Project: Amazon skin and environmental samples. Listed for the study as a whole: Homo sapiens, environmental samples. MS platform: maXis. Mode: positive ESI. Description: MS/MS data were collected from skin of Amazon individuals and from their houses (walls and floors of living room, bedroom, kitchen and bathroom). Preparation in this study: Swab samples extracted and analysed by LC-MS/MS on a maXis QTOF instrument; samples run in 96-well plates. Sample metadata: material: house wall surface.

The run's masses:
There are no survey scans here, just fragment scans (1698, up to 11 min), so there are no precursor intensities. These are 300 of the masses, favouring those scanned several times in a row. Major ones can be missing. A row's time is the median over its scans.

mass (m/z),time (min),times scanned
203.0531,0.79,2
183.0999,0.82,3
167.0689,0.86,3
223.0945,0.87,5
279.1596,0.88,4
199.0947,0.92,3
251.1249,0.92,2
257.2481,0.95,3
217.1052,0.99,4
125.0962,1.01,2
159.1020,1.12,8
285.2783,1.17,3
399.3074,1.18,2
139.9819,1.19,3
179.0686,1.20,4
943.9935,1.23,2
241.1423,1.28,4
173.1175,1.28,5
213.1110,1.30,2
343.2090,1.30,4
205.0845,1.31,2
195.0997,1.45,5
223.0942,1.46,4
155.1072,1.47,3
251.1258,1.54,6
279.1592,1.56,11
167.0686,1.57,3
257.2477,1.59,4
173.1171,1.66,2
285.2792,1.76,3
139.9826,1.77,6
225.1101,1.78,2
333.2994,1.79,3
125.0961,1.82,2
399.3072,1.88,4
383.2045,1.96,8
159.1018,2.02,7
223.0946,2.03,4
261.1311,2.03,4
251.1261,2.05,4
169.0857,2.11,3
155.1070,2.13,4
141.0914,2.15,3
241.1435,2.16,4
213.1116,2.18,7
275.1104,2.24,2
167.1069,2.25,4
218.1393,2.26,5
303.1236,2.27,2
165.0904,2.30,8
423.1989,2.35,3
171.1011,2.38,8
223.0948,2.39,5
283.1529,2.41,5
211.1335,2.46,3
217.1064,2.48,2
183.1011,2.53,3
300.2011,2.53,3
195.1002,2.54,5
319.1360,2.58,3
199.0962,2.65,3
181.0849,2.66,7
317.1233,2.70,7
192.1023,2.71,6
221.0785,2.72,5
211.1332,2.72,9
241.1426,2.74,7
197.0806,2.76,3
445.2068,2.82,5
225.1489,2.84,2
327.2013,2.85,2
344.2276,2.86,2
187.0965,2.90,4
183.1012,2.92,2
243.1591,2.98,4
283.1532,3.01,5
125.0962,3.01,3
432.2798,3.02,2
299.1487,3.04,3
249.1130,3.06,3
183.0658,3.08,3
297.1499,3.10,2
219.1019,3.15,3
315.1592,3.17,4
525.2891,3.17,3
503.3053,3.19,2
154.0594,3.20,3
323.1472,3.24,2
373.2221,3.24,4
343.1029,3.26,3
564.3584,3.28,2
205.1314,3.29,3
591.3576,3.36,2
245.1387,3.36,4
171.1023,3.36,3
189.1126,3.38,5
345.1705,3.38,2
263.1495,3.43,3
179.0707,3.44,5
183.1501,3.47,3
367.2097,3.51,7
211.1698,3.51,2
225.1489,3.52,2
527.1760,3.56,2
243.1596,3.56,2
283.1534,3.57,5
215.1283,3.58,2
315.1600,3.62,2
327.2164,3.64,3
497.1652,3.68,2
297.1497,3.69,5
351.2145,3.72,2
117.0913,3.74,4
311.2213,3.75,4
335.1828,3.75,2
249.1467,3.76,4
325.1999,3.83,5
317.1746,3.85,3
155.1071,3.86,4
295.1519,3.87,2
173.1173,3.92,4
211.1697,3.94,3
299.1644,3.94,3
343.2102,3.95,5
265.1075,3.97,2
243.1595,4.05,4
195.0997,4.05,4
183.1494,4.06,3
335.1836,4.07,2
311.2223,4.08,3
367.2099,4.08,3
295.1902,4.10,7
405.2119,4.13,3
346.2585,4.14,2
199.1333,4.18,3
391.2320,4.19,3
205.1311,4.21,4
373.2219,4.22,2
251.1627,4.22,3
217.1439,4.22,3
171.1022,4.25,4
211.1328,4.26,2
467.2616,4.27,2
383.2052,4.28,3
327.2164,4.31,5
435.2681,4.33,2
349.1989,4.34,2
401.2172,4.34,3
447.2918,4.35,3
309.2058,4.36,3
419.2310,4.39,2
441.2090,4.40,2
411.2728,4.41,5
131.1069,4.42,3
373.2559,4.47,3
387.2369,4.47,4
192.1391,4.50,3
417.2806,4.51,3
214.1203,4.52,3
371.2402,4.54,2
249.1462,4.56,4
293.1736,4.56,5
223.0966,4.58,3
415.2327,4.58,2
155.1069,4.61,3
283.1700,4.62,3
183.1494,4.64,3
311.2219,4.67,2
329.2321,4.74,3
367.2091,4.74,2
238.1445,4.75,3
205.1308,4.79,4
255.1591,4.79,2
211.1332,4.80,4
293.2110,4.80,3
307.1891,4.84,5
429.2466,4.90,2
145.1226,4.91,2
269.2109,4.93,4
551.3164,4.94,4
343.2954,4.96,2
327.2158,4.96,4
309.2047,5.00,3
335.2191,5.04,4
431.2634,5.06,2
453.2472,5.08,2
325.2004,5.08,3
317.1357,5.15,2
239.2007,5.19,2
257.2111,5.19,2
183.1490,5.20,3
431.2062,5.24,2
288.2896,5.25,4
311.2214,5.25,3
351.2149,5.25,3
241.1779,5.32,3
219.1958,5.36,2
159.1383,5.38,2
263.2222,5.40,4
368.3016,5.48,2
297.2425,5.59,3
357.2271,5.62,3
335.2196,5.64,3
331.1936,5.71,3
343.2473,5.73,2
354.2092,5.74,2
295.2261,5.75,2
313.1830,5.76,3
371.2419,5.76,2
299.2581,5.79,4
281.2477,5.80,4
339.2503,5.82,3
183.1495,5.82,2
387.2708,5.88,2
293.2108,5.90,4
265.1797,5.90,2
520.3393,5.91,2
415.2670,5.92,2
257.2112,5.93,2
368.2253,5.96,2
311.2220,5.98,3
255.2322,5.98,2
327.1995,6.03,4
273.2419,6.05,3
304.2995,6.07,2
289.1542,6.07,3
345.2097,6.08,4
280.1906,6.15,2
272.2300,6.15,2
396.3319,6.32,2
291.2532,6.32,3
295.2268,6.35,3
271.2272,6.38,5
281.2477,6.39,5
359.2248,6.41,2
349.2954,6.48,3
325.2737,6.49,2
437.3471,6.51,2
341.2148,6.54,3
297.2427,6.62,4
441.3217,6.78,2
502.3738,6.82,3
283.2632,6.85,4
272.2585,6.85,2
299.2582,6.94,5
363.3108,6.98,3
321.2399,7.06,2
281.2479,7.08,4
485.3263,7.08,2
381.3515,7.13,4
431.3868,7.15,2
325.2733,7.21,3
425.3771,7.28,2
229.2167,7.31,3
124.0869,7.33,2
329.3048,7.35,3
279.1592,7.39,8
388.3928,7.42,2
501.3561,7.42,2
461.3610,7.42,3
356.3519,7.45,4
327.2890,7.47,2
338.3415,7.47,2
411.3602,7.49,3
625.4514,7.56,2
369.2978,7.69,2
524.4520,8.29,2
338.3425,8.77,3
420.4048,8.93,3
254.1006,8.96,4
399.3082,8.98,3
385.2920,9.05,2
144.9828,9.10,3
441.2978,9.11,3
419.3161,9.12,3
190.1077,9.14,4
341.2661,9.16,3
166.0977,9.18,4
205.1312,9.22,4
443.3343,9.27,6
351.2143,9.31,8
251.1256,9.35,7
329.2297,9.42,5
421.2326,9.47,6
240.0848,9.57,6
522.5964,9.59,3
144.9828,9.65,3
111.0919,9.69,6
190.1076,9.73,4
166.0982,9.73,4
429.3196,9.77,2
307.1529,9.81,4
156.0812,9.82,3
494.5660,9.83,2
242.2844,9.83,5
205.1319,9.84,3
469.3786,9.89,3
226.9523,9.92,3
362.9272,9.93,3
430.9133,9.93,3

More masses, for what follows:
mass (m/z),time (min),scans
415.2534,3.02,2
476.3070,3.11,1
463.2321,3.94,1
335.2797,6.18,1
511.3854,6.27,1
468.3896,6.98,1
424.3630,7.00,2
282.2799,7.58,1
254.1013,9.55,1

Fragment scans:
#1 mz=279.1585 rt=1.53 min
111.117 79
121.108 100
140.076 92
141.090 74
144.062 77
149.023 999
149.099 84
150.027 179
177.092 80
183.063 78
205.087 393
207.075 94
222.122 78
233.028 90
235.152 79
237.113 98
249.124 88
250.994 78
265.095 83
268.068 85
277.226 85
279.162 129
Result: [M+H]+ of C16H22O4; probably Dibutyl phthalate, CCCCOC(=O)c1ccccc1C(=O)OCCCC or a near isomer. Likely class: Benzene and substituted derivatives.
Structure candidates for C16H22O4 [M+H]+, most likely first:
- Dibutyl phthalate, CCCCOC(=O)c1ccccc1C(=O)OCCCC 32%
- Butyl isobutyl phthalate, CCCCOC(=O)c1ccccc1C(=O)OCC(C)C 3%
- not listed 65%
Fragment ions:
- m/z 111.117 C8H15+
- m/z 141.090 C8H13O2+
- m/z 149.023 C8H5O3+
- m/z 237.113 C13H17O4+ (C3H6 lost)
- m/z 279.162 precursor

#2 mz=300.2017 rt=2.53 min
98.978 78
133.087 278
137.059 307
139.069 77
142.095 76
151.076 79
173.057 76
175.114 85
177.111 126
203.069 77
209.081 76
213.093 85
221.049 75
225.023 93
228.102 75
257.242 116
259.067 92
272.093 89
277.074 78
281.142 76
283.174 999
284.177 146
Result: Likely Hexaethylene glycol, OCCOCCOCCOCCOCCOCCO (C12H26O7, [M+NH4]+). This scan alone may not settle the call.
Structure candidates for C12H26O7 [M+NH4]+, most likely first:
- Hexaethylene glycol, OCCOCCOCCOCCOCCOCCO 84%
- not listed 16%
Fragment ions:
- m/z 133.087 C6H13O3+ from *CCOCCOCCO
- m/z 151.076 C9H11O2+
- m/z 283.174 C12H27O7+ (NH3 lost)

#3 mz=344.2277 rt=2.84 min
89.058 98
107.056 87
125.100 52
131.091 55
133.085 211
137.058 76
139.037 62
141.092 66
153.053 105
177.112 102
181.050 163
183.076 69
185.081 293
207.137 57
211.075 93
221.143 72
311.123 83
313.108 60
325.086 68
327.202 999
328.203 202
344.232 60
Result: Likely heptaethylene glycol, OCCOCCOCCOCCOCCOCCOCCO (C14H30O8, [M+NH4]+). This scan alone may not settle the call.
Structure candidates for C14H30O8 [M+NH4]+, most likely first:
- heptaethylene glycol, OCCOCCOCCOCCOCCOCCOCCO 85%
- not listed 15%
Fragment ions:
- m/z 133.085 C6H13O3+ from *CCOCCOCCO
- m/z 177.112 C8H17O4+ from *CCOCCOCCOCCO
- m/z 185.081 C9H13O4+
- m/z 327.202 C14H31O8+ (NH3 lost)
- m/z 344.232 precursor

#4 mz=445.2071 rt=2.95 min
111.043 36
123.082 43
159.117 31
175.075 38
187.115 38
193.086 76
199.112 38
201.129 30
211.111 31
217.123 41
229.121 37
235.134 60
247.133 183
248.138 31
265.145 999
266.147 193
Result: [M+H]+ of C21H32O10; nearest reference CC(C=CC1(O)C2(C)COC1(C)CC(OC1OC(CO)C(O)C(O)C1O)C2)=CC(=O)O, or a close isomer. (Lipids and lipid-like molecules / Prenol lipids).
Fragment ions:
- m/z 111.043 C6H7O2+
- m/z 159.117 C12H15+
- m/z 175.075 C11H11O2+
- m/z 193.086 C11H13O3+
- m/z 199.112 C14H15O+
- m/z 211.111 C15H15O+
- m/z 217.123 C14H17O2+
- m/z 229.121 C15H17O2+
- m/z 247.133 C15H19O3+
- m/z 265.145 C15H21O4+

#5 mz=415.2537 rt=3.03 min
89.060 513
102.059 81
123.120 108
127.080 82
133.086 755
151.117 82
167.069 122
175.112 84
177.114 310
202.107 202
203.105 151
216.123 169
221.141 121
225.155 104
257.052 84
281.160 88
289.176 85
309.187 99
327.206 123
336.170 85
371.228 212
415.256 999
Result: Likely Nonaethylene glycol, OCCOCCOCCOCCOCCOCCOCCOCCOCCO (C18H38O10, [M+H]+).

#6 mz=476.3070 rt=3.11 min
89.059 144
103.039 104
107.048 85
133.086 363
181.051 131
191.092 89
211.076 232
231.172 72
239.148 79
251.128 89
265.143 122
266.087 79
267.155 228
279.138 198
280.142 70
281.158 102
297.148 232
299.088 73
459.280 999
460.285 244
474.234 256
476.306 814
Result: decaethylene glycol, OCCOCCOCCOCCOCCOCCOCCOCCOCCOCCO; C20H42O11, [M+NH4]+. No standard was run. This scan alone may not settle the call.
Structure candidates for C20H42O11 [M+NH4]+, most likely first:
- decaethylene glycol, OCCOCCOCCOCCOCCOCCOCCOCCOCCOCCO 91%
- not listed 9%
Fragment ions:
- m/z 89.059 C4H9O2+ from *CCOCCO
- m/z 103.039 C4H7O3+
- m/z 133.086 C6H13O3+ from *CCOCCOCCO
- m/z 191.092 C8H15O5+
- m/z 211.076 C14H11O2+
- m/z 239.148 C10H23O6+ from *OCCOCCOCCOCCOCCO
- m/z 251.128 C14H19O4+
- m/z 459.280 C20H43O11+ (NH3 lost)
- m/z 476.306 precursor

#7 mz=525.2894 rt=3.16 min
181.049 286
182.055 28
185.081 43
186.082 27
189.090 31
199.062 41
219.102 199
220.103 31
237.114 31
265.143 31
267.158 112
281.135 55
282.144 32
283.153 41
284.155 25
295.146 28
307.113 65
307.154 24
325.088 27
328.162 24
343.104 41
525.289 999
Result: Likely undecaethylene glycol, OCCOCCOCCOCCOCCOCCOCCOCCOCCOCCOCCO (C22H46O12, [M+Na]+). This ion alone may not settle the call.
Fragment ions:
- m/z 181.049 C9H9O4+
- m/z 185.081 C9H13O4+
- m/z 189.090 C12H13O2+
- m/z 219.102 C13H15O3+
- m/z 265.143 C15H21O4+
- m/z 525.289 precursor

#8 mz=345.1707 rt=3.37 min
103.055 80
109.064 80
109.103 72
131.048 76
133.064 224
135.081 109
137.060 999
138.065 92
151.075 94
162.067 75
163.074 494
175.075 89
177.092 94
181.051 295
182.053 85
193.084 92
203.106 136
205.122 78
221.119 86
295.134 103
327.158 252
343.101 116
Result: Tentatively Secoisolariciresinol, COc1cc(CC(CO)C(CO)Cc2ccc(O)c(OC)c2)ccc1O (C20H26O6, [M+H-H2O]+). Likely class: Dibenzylbutane lignans.
Structure candidates, most likely first:
- Secoisolariciresinol, COc1cc(CC(CO)C(CO)Cc2ccc(O)c(OC)c2)ccc1O as [M+H-H2O]+ 56%
- 3,4-Divanillyltetrahydrofuran, COc1cc(CC2COCC2Cc2ccc(O)c(OC)c2)ccc1O as [M+H]+ 20%
- not listed 24%
Fragment ions:
- m/z 109.064 C7H9O+
- m/z 131.048 C9H7O+
- m/z 133.064 C9H9O+
- m/z 135.081 C9H11O+
- m/z 137.060 C8H9O2+
- m/z 151.075 C9H11O2+
- m/z 175.075 C11H11O2+
- m/z 177.092 C11H13O2+
- m/z 181.051 C9H9O4+
- m/z 203.106 C13H15O2+
- m/z 205.122 C13H17O2+
- m/z 295.134 C19H19O3+
- m/z 327.158 C20H23O4+ (H2O lost)

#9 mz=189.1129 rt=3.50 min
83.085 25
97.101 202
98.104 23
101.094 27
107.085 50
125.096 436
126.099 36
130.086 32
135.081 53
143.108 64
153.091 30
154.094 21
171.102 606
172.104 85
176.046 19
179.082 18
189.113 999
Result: Level 2: Azelaic acid | C9H16O4 | [M+H]+ | C(CCCCCC(=O)O)CC(=O)O Lipid shorthand: FA 9:1;O2. Class: Lipids and lipid-like molecules > Fatty Acyls.
Fragment ions:
- m/z 83.085 C6H11+
- m/z 97.101 C7H13+ (C2H4O4 lost)
- m/z 107.085 C8H11+
- m/z 125.096 C8H13O+ (CH2O2 + H2O lost)
- m/z 135.081 C9H11O+ (3 H2O lost)
- m/z 153.091 C9H13O2+ (2 H2O lost)
- m/z 171.102 C9H15O3+ (H2O lost)
- m/z 189.113 precursor

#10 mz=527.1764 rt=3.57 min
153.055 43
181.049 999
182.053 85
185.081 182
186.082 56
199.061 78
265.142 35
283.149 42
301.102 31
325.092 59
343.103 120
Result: [M+H]+ of C24H30O13; a weak lead is COc1cc(C(=O)OCC2OC(Oc3cc(OC)c(OC)c(OC)c3)C(O)C(O)C2O)cc(OC)c1O or something close to it. Likely class: Tannins.
Structure candidates for C24H30O13 [M+H]+, most likely first:
- COc1cc(C(=O)OCC2OC(Oc3cc(OC)c(OC)c(OC)c3)C(O)C(O)C2O)cc(OC)c1O 12%
- COc1cc(OC)c(OC2OC(COC(=O)c3cc(OC)c(O)c(OC)c3)C(O)C(O)C2O)c(OC)c1 (in silico) 4%
- not listed 84%
Fragment ions:
- m/z 153.055 C8H9O3+
- m/z 181.049 C9H9O4+
- m/z 185.081 C9H13O4+
- m/z 199.061 C9H11O5+
- m/z 283.149 C22H19+
- m/z 325.092 C15H17O8+
- m/z 343.103 C15H19O9+

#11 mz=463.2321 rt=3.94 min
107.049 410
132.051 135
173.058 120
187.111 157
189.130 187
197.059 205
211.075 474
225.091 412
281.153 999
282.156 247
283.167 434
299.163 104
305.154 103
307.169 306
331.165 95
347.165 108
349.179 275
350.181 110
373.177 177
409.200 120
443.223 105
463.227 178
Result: [M+H]+ of C25H34O8; probably OCC1OC(OC(CCCCc2ccc(O)cc2)CCc2ccc(O)cc2)C(O)C(O)C1O or a near isomer.
Structure candidates for C25H34O8 [M+H]+, most likely first:
- OCC1OC(OC(CCCCc2ccc(O)cc2)CCc2ccc(O)cc2)C(O)C(O)C1O 10%
- not listed 90%
Fragment ions:
- m/z 107.049 C7H7O+
- m/z 187.111 C13H15O+
- m/z 197.059 C13H9O2+
- m/z 211.075 C14H11O2+
- m/z 225.091 C15H13O2+
- m/z 281.153 C19H21O2+
- m/z 299.163 C19H23O3+
- m/z 347.165 C23H23O3+
- m/z 349.179 C23H25O3+
- m/z 373.177 C25H25O3+
- m/z 409.200 C25H29O5+ (3 H2O lost)

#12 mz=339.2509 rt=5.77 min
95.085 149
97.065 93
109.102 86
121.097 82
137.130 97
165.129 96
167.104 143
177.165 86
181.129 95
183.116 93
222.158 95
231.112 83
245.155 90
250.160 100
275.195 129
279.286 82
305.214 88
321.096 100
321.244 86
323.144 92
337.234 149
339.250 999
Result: [M+Na]+ of C18H36O4; a weak lead is 9,10-Dihydroxystearic acid, CCCCCCCCC(O)C(O)CCCCCCCC(=O)O or something close to it.

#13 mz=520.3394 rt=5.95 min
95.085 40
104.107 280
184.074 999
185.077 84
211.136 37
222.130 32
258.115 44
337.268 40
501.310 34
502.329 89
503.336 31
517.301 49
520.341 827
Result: [M+H]+ of LPC 18:2, C26H50NO7P (rule-based lipid annotation).
Fragment ions:
- m/z 104.107 C5H14NO+
- m/z 184.074 C5H15NO4P+
- m/z 502.329 C26H49NO6P+ (H2O lost)
- m/z 520.341 precursor

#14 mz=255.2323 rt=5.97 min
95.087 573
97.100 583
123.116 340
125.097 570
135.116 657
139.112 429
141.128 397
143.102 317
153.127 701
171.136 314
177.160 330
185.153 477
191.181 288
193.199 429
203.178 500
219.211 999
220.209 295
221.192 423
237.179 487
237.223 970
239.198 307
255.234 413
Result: Lipid FA 16:1 (C16H30O2, [M+H]+); chains and positions are not fixed.
Fragment ions:
- m/z 97.100 C7H13+
- m/z 123.116 C9H15+
- m/z 125.097 C8H13O+
- m/z 135.116 C10H15+
- m/z 139.112 C9H15O+
- m/z 141.128 C9H17O+
- m/z 153.127 C10H17O+
- m/z 185.153 C11H21O2+ (C5H10 lost)
- m/z 203.178 C15H23+
- m/z 219.211 C16H27+ (2 H2O lost)
- m/z 237.223 C16H29O+ (H2O lost)
- m/z 255.234 precursor

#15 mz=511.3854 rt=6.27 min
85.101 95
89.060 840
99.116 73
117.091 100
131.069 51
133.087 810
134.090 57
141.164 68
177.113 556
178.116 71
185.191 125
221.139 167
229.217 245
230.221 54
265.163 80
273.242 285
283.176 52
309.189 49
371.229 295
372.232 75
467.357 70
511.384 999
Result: [M+H]+ of C26H54O9; a weak lead is CCCCCCCCCCOCCOCCOCCOCCOCCOCCOCCOCCO or something close to it. Likely class: Organooxygen compounds.
Structure candidates for C26H54O9 [M+H]+, most likely first:
- CCCCCCCCCCOCCOCCOCCOCCOCCOCCOCCOCCO 27%
- not listed 73%
Fragment ions:
- m/z 85.101 C6H13+
- m/z 89.060 C4H9O2+
- m/z 99.116 C7H15+
- m/z 117.091 C6H13O2+
- m/z 131.069 C6H11O3+
- m/z 133.087 C6H13O3+
- m/z 141.164 C10H21+
- m/z 177.113 C8H17O4+
- m/z 221.139 C10H21O5+
- m/z 229.217 C14H29O2+
- m/z 265.163 C12H25O6+
- m/z 273.242 C16H33O3+
- m/z 283.176 C12H27O7+
- m/z 309.189 C14H29O7+
- m/z 371.229 C16H35O9+
- m/z 467.357 C24H51O8+ (C2H4O lost)
- m/z 511.384 precursor

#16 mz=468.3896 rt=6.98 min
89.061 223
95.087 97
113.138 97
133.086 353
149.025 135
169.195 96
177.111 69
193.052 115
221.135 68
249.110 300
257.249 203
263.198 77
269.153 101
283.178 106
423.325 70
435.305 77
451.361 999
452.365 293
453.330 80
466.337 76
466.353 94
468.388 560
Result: [M+NH4]+ of C24H50O7; a weak lead is Hexaethylene glycol monododecyl ether, CCCCCCCCCCCCOCCOCCOCCOCCOCCOCCO or something close to it. This scan alone may not settle the call.
Fragment ions:
- m/z 169.195 C12H25+
- m/z 451.361 C24H51O7+ (NH3 lost)
- m/z 468.388 precursor

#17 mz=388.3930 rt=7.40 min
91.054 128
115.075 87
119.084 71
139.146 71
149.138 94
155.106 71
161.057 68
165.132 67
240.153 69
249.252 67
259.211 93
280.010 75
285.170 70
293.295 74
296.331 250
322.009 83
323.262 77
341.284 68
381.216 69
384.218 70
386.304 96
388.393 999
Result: [M]+ of C27H50N; a weak lead is N-Benzyldimethylstearyl ammonium, CCCCCCCCCCCCCCCCCC[N+](C)(C)Cc1ccccc1 or something close to it.

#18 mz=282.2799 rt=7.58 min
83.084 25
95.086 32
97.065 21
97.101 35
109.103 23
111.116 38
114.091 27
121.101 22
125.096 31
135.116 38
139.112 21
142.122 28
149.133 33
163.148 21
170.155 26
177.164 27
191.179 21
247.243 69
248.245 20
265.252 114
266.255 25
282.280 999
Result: A weak lead: FA 18:1 amide, C18H35NO, [M+H]+.
Fragment ions:
- m/z 95.086 C7H11+
- m/z 97.065 C6H9O+
- m/z 97.101 C7H13+
- m/z 111.116 C8H15+
- m/z 114.091 C6H12NO+
- m/z 121.101 C9H13+
- m/z 125.096 C8H13O+
- m/z 135.116 C10H15+
- m/z 139.112 C9H15O+
- m/z 142.122 C8H16NO+
- m/z 149.133 C11H17+
- m/z 170.155 C10H20NO+
- m/z 247.243 C18H31+ (H2O + NH3 lost)
- m/z 265.252 C18H33O+ (NH3 lost)
- m/z 282.280 precursor

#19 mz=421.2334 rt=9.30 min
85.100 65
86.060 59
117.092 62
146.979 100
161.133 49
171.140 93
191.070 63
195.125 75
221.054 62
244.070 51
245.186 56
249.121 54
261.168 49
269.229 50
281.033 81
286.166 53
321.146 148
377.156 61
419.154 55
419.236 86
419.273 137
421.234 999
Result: Tentatively Tri(butoxyethyl)phosphate, CCCCOCCOP(=O)(OCCOCCCC)OCCOCCCC (C18H39O7P, [M+Na]+).

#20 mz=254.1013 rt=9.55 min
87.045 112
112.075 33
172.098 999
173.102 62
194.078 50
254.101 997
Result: Tentatively 2-[acetyl(2-acetyloxyethyl)amino]ethyl acetate, CC(=O)OCCN(CCOC(C)=O)C(C)=O (C10H17NO5, [M+Na]+).
Structure candidates for C10H17NO5 [M+Na]+, most likely first:
- 2-[acetyl(2-acetyloxyethyl)amino]ethyl acetate, CC(=O)OCCN(CCOC(C)=O)C(C)=O 61%
- not listed 39%
Fragment ions:
- m/z 87.045 C4H7O2+
- m/z 172.098 C8H14NO3+ (C2H3NaO2 lost)
- m/z 194.078 C8H13NNaO3+ (C2H4O2 lost)
- m/z 254.101 precursor

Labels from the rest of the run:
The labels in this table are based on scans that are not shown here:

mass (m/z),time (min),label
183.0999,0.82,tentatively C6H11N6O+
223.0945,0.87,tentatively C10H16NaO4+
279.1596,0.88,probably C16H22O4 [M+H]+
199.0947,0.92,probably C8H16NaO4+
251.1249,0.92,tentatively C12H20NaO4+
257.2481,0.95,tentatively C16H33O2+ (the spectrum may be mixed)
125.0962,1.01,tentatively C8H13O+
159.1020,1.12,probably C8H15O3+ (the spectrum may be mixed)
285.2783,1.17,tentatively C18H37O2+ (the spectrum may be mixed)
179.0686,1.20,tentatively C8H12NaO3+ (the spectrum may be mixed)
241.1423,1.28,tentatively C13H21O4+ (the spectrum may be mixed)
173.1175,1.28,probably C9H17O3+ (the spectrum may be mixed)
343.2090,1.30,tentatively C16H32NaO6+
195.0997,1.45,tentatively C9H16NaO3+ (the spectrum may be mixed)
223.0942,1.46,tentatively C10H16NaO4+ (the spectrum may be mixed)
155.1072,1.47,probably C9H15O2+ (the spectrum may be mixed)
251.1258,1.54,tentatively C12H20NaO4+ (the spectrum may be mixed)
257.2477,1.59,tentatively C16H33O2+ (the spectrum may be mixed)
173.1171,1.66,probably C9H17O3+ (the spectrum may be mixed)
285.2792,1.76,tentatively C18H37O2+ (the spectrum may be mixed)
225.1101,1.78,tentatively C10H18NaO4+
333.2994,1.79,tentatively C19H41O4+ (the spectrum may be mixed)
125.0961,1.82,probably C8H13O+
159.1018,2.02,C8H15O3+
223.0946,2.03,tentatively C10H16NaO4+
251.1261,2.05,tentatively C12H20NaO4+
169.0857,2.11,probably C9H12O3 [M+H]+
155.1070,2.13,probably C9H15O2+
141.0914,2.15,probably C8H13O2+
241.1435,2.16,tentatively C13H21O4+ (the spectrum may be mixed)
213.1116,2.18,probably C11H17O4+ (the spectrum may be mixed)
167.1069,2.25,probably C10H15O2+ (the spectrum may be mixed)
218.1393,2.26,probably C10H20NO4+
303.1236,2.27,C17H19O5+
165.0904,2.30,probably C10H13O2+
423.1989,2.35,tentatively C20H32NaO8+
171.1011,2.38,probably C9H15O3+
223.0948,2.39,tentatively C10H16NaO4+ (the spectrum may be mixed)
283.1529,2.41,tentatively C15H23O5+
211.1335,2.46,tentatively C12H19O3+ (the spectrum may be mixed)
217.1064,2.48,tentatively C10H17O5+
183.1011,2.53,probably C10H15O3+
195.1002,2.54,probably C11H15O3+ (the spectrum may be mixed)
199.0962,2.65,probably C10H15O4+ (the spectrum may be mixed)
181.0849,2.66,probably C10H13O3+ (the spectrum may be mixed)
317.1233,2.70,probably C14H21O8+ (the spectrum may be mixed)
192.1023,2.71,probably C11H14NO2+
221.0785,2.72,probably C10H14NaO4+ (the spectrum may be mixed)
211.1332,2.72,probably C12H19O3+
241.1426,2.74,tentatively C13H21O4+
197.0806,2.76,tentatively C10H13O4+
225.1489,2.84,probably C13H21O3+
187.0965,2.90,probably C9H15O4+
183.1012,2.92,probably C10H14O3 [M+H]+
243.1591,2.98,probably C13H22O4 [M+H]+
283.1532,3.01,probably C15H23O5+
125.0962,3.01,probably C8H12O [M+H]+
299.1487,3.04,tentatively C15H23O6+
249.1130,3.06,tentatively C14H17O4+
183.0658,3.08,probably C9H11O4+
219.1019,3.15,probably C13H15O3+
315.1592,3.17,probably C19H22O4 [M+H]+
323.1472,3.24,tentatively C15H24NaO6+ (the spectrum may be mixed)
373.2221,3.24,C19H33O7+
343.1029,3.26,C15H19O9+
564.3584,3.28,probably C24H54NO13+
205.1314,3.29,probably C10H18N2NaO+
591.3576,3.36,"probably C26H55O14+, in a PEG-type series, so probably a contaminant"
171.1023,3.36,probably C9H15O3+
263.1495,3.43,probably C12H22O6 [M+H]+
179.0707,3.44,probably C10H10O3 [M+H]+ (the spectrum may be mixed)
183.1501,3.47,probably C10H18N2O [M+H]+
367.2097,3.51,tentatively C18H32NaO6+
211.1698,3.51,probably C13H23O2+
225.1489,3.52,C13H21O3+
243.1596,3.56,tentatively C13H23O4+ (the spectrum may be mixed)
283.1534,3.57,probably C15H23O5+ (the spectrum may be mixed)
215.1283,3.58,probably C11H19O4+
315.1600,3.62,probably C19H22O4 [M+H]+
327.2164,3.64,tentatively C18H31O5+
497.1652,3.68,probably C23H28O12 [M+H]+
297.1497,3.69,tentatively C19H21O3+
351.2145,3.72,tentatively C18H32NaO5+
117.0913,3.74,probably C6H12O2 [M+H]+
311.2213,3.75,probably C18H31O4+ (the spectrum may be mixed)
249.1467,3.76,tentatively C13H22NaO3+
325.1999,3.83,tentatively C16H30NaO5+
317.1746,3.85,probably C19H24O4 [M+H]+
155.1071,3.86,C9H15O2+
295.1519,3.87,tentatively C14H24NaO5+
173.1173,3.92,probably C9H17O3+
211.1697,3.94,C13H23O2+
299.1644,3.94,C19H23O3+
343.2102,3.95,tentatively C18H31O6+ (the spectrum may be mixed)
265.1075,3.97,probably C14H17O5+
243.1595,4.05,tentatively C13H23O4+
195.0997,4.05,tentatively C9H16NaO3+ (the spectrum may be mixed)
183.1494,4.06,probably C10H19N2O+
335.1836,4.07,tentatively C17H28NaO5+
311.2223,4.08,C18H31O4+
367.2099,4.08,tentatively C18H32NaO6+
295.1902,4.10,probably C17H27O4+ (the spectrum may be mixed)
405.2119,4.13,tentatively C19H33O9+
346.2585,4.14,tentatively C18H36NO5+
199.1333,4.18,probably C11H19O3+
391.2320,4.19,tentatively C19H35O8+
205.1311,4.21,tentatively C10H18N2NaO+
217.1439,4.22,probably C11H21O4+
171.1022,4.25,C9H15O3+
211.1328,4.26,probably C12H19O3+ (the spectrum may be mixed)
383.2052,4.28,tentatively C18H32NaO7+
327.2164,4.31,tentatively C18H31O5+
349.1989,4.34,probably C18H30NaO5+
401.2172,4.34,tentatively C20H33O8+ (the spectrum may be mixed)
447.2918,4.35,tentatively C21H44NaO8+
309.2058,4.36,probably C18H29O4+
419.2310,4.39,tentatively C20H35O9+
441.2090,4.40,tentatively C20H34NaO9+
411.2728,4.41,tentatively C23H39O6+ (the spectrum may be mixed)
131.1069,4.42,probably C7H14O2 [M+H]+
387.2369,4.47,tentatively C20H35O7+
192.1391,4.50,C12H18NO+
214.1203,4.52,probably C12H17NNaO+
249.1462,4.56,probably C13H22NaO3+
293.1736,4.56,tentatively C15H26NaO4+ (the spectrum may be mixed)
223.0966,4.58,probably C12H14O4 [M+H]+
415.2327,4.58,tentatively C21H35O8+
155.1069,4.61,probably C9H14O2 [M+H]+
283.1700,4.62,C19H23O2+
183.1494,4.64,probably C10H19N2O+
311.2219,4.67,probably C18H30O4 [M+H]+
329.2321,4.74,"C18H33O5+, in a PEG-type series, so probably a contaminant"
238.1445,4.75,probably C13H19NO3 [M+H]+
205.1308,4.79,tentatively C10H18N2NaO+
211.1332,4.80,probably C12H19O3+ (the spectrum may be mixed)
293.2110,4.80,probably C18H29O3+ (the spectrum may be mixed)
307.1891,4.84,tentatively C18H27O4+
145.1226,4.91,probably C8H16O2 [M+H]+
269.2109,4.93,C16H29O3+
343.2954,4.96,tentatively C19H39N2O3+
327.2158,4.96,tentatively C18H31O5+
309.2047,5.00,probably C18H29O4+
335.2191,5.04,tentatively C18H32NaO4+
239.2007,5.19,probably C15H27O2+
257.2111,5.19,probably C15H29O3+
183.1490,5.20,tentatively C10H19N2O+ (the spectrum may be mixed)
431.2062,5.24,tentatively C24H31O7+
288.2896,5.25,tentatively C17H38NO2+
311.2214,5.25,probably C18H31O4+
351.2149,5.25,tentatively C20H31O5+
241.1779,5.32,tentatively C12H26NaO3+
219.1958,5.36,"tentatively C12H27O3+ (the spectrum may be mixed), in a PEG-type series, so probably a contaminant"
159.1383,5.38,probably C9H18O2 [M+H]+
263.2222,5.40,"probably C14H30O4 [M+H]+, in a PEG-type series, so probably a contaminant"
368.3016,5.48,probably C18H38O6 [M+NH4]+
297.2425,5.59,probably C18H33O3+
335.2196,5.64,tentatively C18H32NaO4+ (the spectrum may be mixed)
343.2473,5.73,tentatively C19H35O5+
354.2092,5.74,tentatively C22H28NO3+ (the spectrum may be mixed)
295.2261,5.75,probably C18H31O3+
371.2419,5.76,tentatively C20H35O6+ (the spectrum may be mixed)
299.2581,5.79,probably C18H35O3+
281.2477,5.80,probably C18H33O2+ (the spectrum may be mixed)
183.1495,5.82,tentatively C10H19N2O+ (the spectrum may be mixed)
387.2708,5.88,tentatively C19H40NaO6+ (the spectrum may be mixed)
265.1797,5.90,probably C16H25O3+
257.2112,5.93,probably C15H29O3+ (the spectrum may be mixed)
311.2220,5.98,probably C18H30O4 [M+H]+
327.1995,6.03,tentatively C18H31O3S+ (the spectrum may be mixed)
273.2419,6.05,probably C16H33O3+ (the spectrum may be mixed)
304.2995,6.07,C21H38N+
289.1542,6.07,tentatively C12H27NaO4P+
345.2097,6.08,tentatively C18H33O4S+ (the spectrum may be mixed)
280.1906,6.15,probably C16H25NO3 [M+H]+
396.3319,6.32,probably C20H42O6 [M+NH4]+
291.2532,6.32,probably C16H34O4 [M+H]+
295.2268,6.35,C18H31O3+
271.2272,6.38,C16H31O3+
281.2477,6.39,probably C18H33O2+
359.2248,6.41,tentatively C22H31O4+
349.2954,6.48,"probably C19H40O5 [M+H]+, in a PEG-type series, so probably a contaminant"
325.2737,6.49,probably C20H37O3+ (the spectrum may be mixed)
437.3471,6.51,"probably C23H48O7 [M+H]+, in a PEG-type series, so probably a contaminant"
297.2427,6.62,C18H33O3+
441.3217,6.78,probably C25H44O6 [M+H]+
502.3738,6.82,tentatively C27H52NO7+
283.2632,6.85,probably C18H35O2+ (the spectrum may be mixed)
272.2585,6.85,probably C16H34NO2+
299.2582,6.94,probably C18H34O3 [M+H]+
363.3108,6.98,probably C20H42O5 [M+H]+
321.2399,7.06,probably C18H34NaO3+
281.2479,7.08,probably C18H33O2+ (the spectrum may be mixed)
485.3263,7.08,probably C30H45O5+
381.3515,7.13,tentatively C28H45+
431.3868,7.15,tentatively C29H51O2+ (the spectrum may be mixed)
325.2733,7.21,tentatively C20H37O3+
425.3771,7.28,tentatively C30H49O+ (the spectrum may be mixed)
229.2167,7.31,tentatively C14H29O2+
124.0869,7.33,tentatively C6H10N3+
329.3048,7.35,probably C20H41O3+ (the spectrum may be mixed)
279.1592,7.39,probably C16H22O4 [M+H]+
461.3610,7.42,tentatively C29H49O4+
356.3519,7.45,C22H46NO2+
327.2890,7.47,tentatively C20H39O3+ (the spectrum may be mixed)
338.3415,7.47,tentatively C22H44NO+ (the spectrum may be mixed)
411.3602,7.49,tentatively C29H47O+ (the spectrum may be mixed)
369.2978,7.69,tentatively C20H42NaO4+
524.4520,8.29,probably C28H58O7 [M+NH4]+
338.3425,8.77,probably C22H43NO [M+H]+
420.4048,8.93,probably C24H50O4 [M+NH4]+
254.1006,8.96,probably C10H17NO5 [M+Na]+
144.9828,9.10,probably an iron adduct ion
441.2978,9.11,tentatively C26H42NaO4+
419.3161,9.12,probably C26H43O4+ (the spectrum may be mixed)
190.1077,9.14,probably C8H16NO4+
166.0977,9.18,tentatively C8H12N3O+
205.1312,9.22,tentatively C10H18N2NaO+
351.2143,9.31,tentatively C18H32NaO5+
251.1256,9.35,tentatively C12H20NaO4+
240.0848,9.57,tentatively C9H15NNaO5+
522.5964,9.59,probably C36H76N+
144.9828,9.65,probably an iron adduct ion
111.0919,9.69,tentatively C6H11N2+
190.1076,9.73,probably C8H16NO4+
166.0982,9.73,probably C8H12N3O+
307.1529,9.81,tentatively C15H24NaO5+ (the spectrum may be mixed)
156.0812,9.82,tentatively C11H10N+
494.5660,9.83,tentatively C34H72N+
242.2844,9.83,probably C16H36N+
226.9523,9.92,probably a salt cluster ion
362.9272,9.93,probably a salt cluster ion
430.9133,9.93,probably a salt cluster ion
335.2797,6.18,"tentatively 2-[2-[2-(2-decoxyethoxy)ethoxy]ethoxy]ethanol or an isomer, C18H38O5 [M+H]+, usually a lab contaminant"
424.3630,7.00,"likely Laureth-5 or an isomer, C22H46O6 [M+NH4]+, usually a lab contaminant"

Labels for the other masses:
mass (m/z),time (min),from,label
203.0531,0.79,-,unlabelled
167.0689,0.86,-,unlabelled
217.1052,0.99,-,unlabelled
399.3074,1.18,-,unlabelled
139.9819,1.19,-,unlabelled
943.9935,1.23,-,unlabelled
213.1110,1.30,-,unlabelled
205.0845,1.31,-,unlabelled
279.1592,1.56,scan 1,"likely Dibutyl phthalate or an isomer, C16H22O4 [M+H]+, usually a lab contaminant"
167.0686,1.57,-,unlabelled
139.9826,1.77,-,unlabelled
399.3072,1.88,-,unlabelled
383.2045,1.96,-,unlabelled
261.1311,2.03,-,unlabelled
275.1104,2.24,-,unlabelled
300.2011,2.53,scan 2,"likely Hexaethylene glycol, C12H26O7 [M+NH4]+, usually a lab contaminant"
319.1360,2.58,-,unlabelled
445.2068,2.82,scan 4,"tentatively CC(C=CC1(O)C2(C)COC1(C)CC(OC1OC(CO)C(O)C(O)C1O)C2)=CC(=O)O or an isomer, C21H32O10 [M+H]+"
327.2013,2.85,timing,"probably [M+H]+ of the molecule that gives 344.2276 (likely heptaethylene glycol), usually a lab contaminant"
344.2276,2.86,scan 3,"likely heptaethylene glycol, C14H30O8 [M+NH4]+, usually a lab contaminant"
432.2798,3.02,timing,"probably [M+NH4]+ of the molecule that gives 415.2534 (likely Nonaethylene glycol), usually a lab contaminant"
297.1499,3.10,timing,probably [M+H-H2O]+ of the molecule that gives 315.1592 (C19H22O4)
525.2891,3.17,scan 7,"likely undecaethylene glycol, C22H46O12 [M+Na]+, usually a lab contaminant"
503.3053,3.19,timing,"probably [M+H]+ of the molecule that gives 525.2891 (likely undecaethylene glycol), usually a lab contaminant"
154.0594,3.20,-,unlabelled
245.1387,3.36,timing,probably [M+H-H2O]+ of the molecule that gives 263.1495 (C12H22O6)
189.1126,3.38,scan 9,"putatively Azelaic acid, C9H16O4 [M+H]+"
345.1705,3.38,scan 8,"tentatively Secoisolariciresinol, C20H26O6 [M+H-H2O]+"
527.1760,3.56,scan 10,"tentatively COc1cc(C(=O)OCC2OC(Oc3cc(OC)c(OC)c(OC)c3)C(O)C(O)C2O)cc(OC)c1O or an isomer, C24H30O13 [M+H]+"
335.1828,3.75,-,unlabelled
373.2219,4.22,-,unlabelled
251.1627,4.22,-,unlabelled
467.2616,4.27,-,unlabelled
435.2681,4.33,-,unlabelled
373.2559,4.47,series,"likely an ethoxylated polymer, one of a series 44.026 Da apart in neutral mass"
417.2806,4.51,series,"likely an ethoxylated polymer, one of a series 44.026 Da apart in neutral mass"
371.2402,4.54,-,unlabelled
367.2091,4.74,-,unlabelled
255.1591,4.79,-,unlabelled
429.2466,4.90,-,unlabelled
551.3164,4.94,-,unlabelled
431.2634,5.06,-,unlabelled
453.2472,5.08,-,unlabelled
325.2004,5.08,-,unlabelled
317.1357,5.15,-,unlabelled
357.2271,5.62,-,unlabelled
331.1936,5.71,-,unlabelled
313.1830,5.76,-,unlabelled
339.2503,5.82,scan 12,"tentatively 9,10-Dihydroxystearic acid or an isomer, C18H36O4 [M+Na]+"
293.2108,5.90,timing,probably [M+H-H2O]+ of the molecule that gives 311.2220 (C18H30O4)
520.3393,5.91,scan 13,"LPC 18:2, C26H50NO7P [M+H]+"
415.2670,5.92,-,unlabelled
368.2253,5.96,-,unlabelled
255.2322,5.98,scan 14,"FA 16:1, C16H30O2 [M+H]+"
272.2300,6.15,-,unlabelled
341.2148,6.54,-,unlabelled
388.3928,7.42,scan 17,"tentatively N-Benzyldimethylstearyl ammonium or an isomer, C27H50N [M]+, usually a lab contaminant"
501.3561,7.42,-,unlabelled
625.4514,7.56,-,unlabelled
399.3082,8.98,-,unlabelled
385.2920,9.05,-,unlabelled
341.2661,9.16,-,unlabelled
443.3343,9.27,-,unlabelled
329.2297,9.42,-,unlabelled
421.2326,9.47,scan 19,"tentatively Tri(butoxyethyl)phosphate, C18H39O7P [M+Na]+, usually a lab contaminant"
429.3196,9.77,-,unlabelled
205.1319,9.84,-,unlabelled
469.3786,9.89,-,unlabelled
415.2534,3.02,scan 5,"likely Nonaethylene glycol, C18H38O10 [M+H]+, usually a lab contaminant"
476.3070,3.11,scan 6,"likely decaethylene glycol, C20H42O11 [M+NH4]+, usually a lab contaminant"
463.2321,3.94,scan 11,"likely OCC1OC(OC(CCCCc2ccc(O)cc2)CCc2ccc(O)cc2)C(O)C(O)C1O or an isomer, C25H34O8 [M+H]+"
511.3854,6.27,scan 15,"tentatively CCCCCCCCCCOCCOCCOCCOCCOCCOCCOCCOCCO or an isomer, C26H54O9 [M+H]+, usually a lab contaminant"
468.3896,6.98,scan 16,"tentatively Hexaethylene glycol monododecyl ether or an isomer, C24H50O7 [M+NH4]+, usually a lab contaminant"
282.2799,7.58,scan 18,"tentatively FA 18:1 amide, C18H35NO [M+H]+, usually a lab contaminant"
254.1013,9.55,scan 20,"tentatively 2-[acetyl(2-acetyloxyethyl)amino]ethyl acetate, C10H17NO5 [M+Na]+, usually a lab contaminant"

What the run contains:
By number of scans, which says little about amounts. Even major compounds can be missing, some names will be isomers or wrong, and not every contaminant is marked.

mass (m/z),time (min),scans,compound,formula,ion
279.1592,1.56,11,"likely Dibutyl phthalate or an isomer, usually a lab contaminant",C16H22O4,[M+H]+
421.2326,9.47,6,"tentatively Tri(butoxyethyl)phosphate, usually a lab contaminant",C18H39O7P,[M+Na]+
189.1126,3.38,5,putatively Azelaic acid,C9H16O4,[M+H]+
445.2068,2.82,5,tentatively CC(C=CC1(O)C2(C)COC1(C)CC(OC1OC(CO)C(O)C(O)C1O)C2)=CC(=O)O or an isomer,C21H32O10,[M+H]+
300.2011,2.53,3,"likely Hexaethylene glycol, usually a lab contaminant",C12H26O7,[M+NH4]+
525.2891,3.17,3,"likely undecaethylene glycol, usually a lab contaminant",C22H46O12,[M+Na]+
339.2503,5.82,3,"tentatively 9,10-Dihydroxystearic acid or an isomer",C18H36O4,[M+Na]+
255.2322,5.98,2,FA 16:1,C16H30O2,[M+H]+
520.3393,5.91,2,LPC 18:2,C26H50NO7P,[M+H]+
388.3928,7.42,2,"tentatively N-Benzyldimethylstearyl ammonium or an isomer, usually a lab contaminant",C27H50N,[M]+
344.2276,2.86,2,"likely heptaethylene glycol, usually a lab contaminant",C14H30O8,[M+NH4]+
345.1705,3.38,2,tentatively Secoisolariciresinol,C20H26O6,[M+H-H2O]+
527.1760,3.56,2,tentatively COc1cc(C(=O)OCC2OC(Oc3cc(OC)c(OC)c(OC)c3)C(O)C(O)C2O)cc(OC)c1O or an isomer,C24H30O13,[M+H]+
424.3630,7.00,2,"likely Laureth-5 or an isomer, usually a lab contaminant",C22H46O6,[M+NH4]+
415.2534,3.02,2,"likely Nonaethylene glycol, usually a lab contaminant",C18H38O10,[M+H]+
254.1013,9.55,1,"tentatively 2-[acetyl(2-acetyloxyethyl)amino]ethyl acetate, usually a lab contaminant",C10H17NO5,[M+Na]+
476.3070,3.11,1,"likely decaethylene glycol, usually a lab contaminant",C20H42O11,[M+NH4]+
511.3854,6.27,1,"tentatively CCCCCCCCCCOCCOCCOCCOCCOCCOCCOCCOCCO or an isomer, usually a lab contaminant",C26H54O9,[M+H]+
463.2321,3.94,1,likely OCC1OC(OC(CCCCc2ccc(O)cc2)CCc2ccc(O)cc2)C(O)C(O)C1O or an isomer,C25H34O8,[M+H]+
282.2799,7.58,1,"tentatively FA 18:1 amide, usually a lab contaminant",C18H35NO,[M+H]+
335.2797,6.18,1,"tentatively 2-[2-[2-(2-decoxyethoxy)ethoxy]ethoxy]ethanol or an isomer, usually a lab contaminant",C18H38O5,[M+H]+
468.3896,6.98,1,"tentatively Hexaethylene glycol monododecyl ether or an isomer, usually a lab contaminant",C24H50O7,[M+NH4]+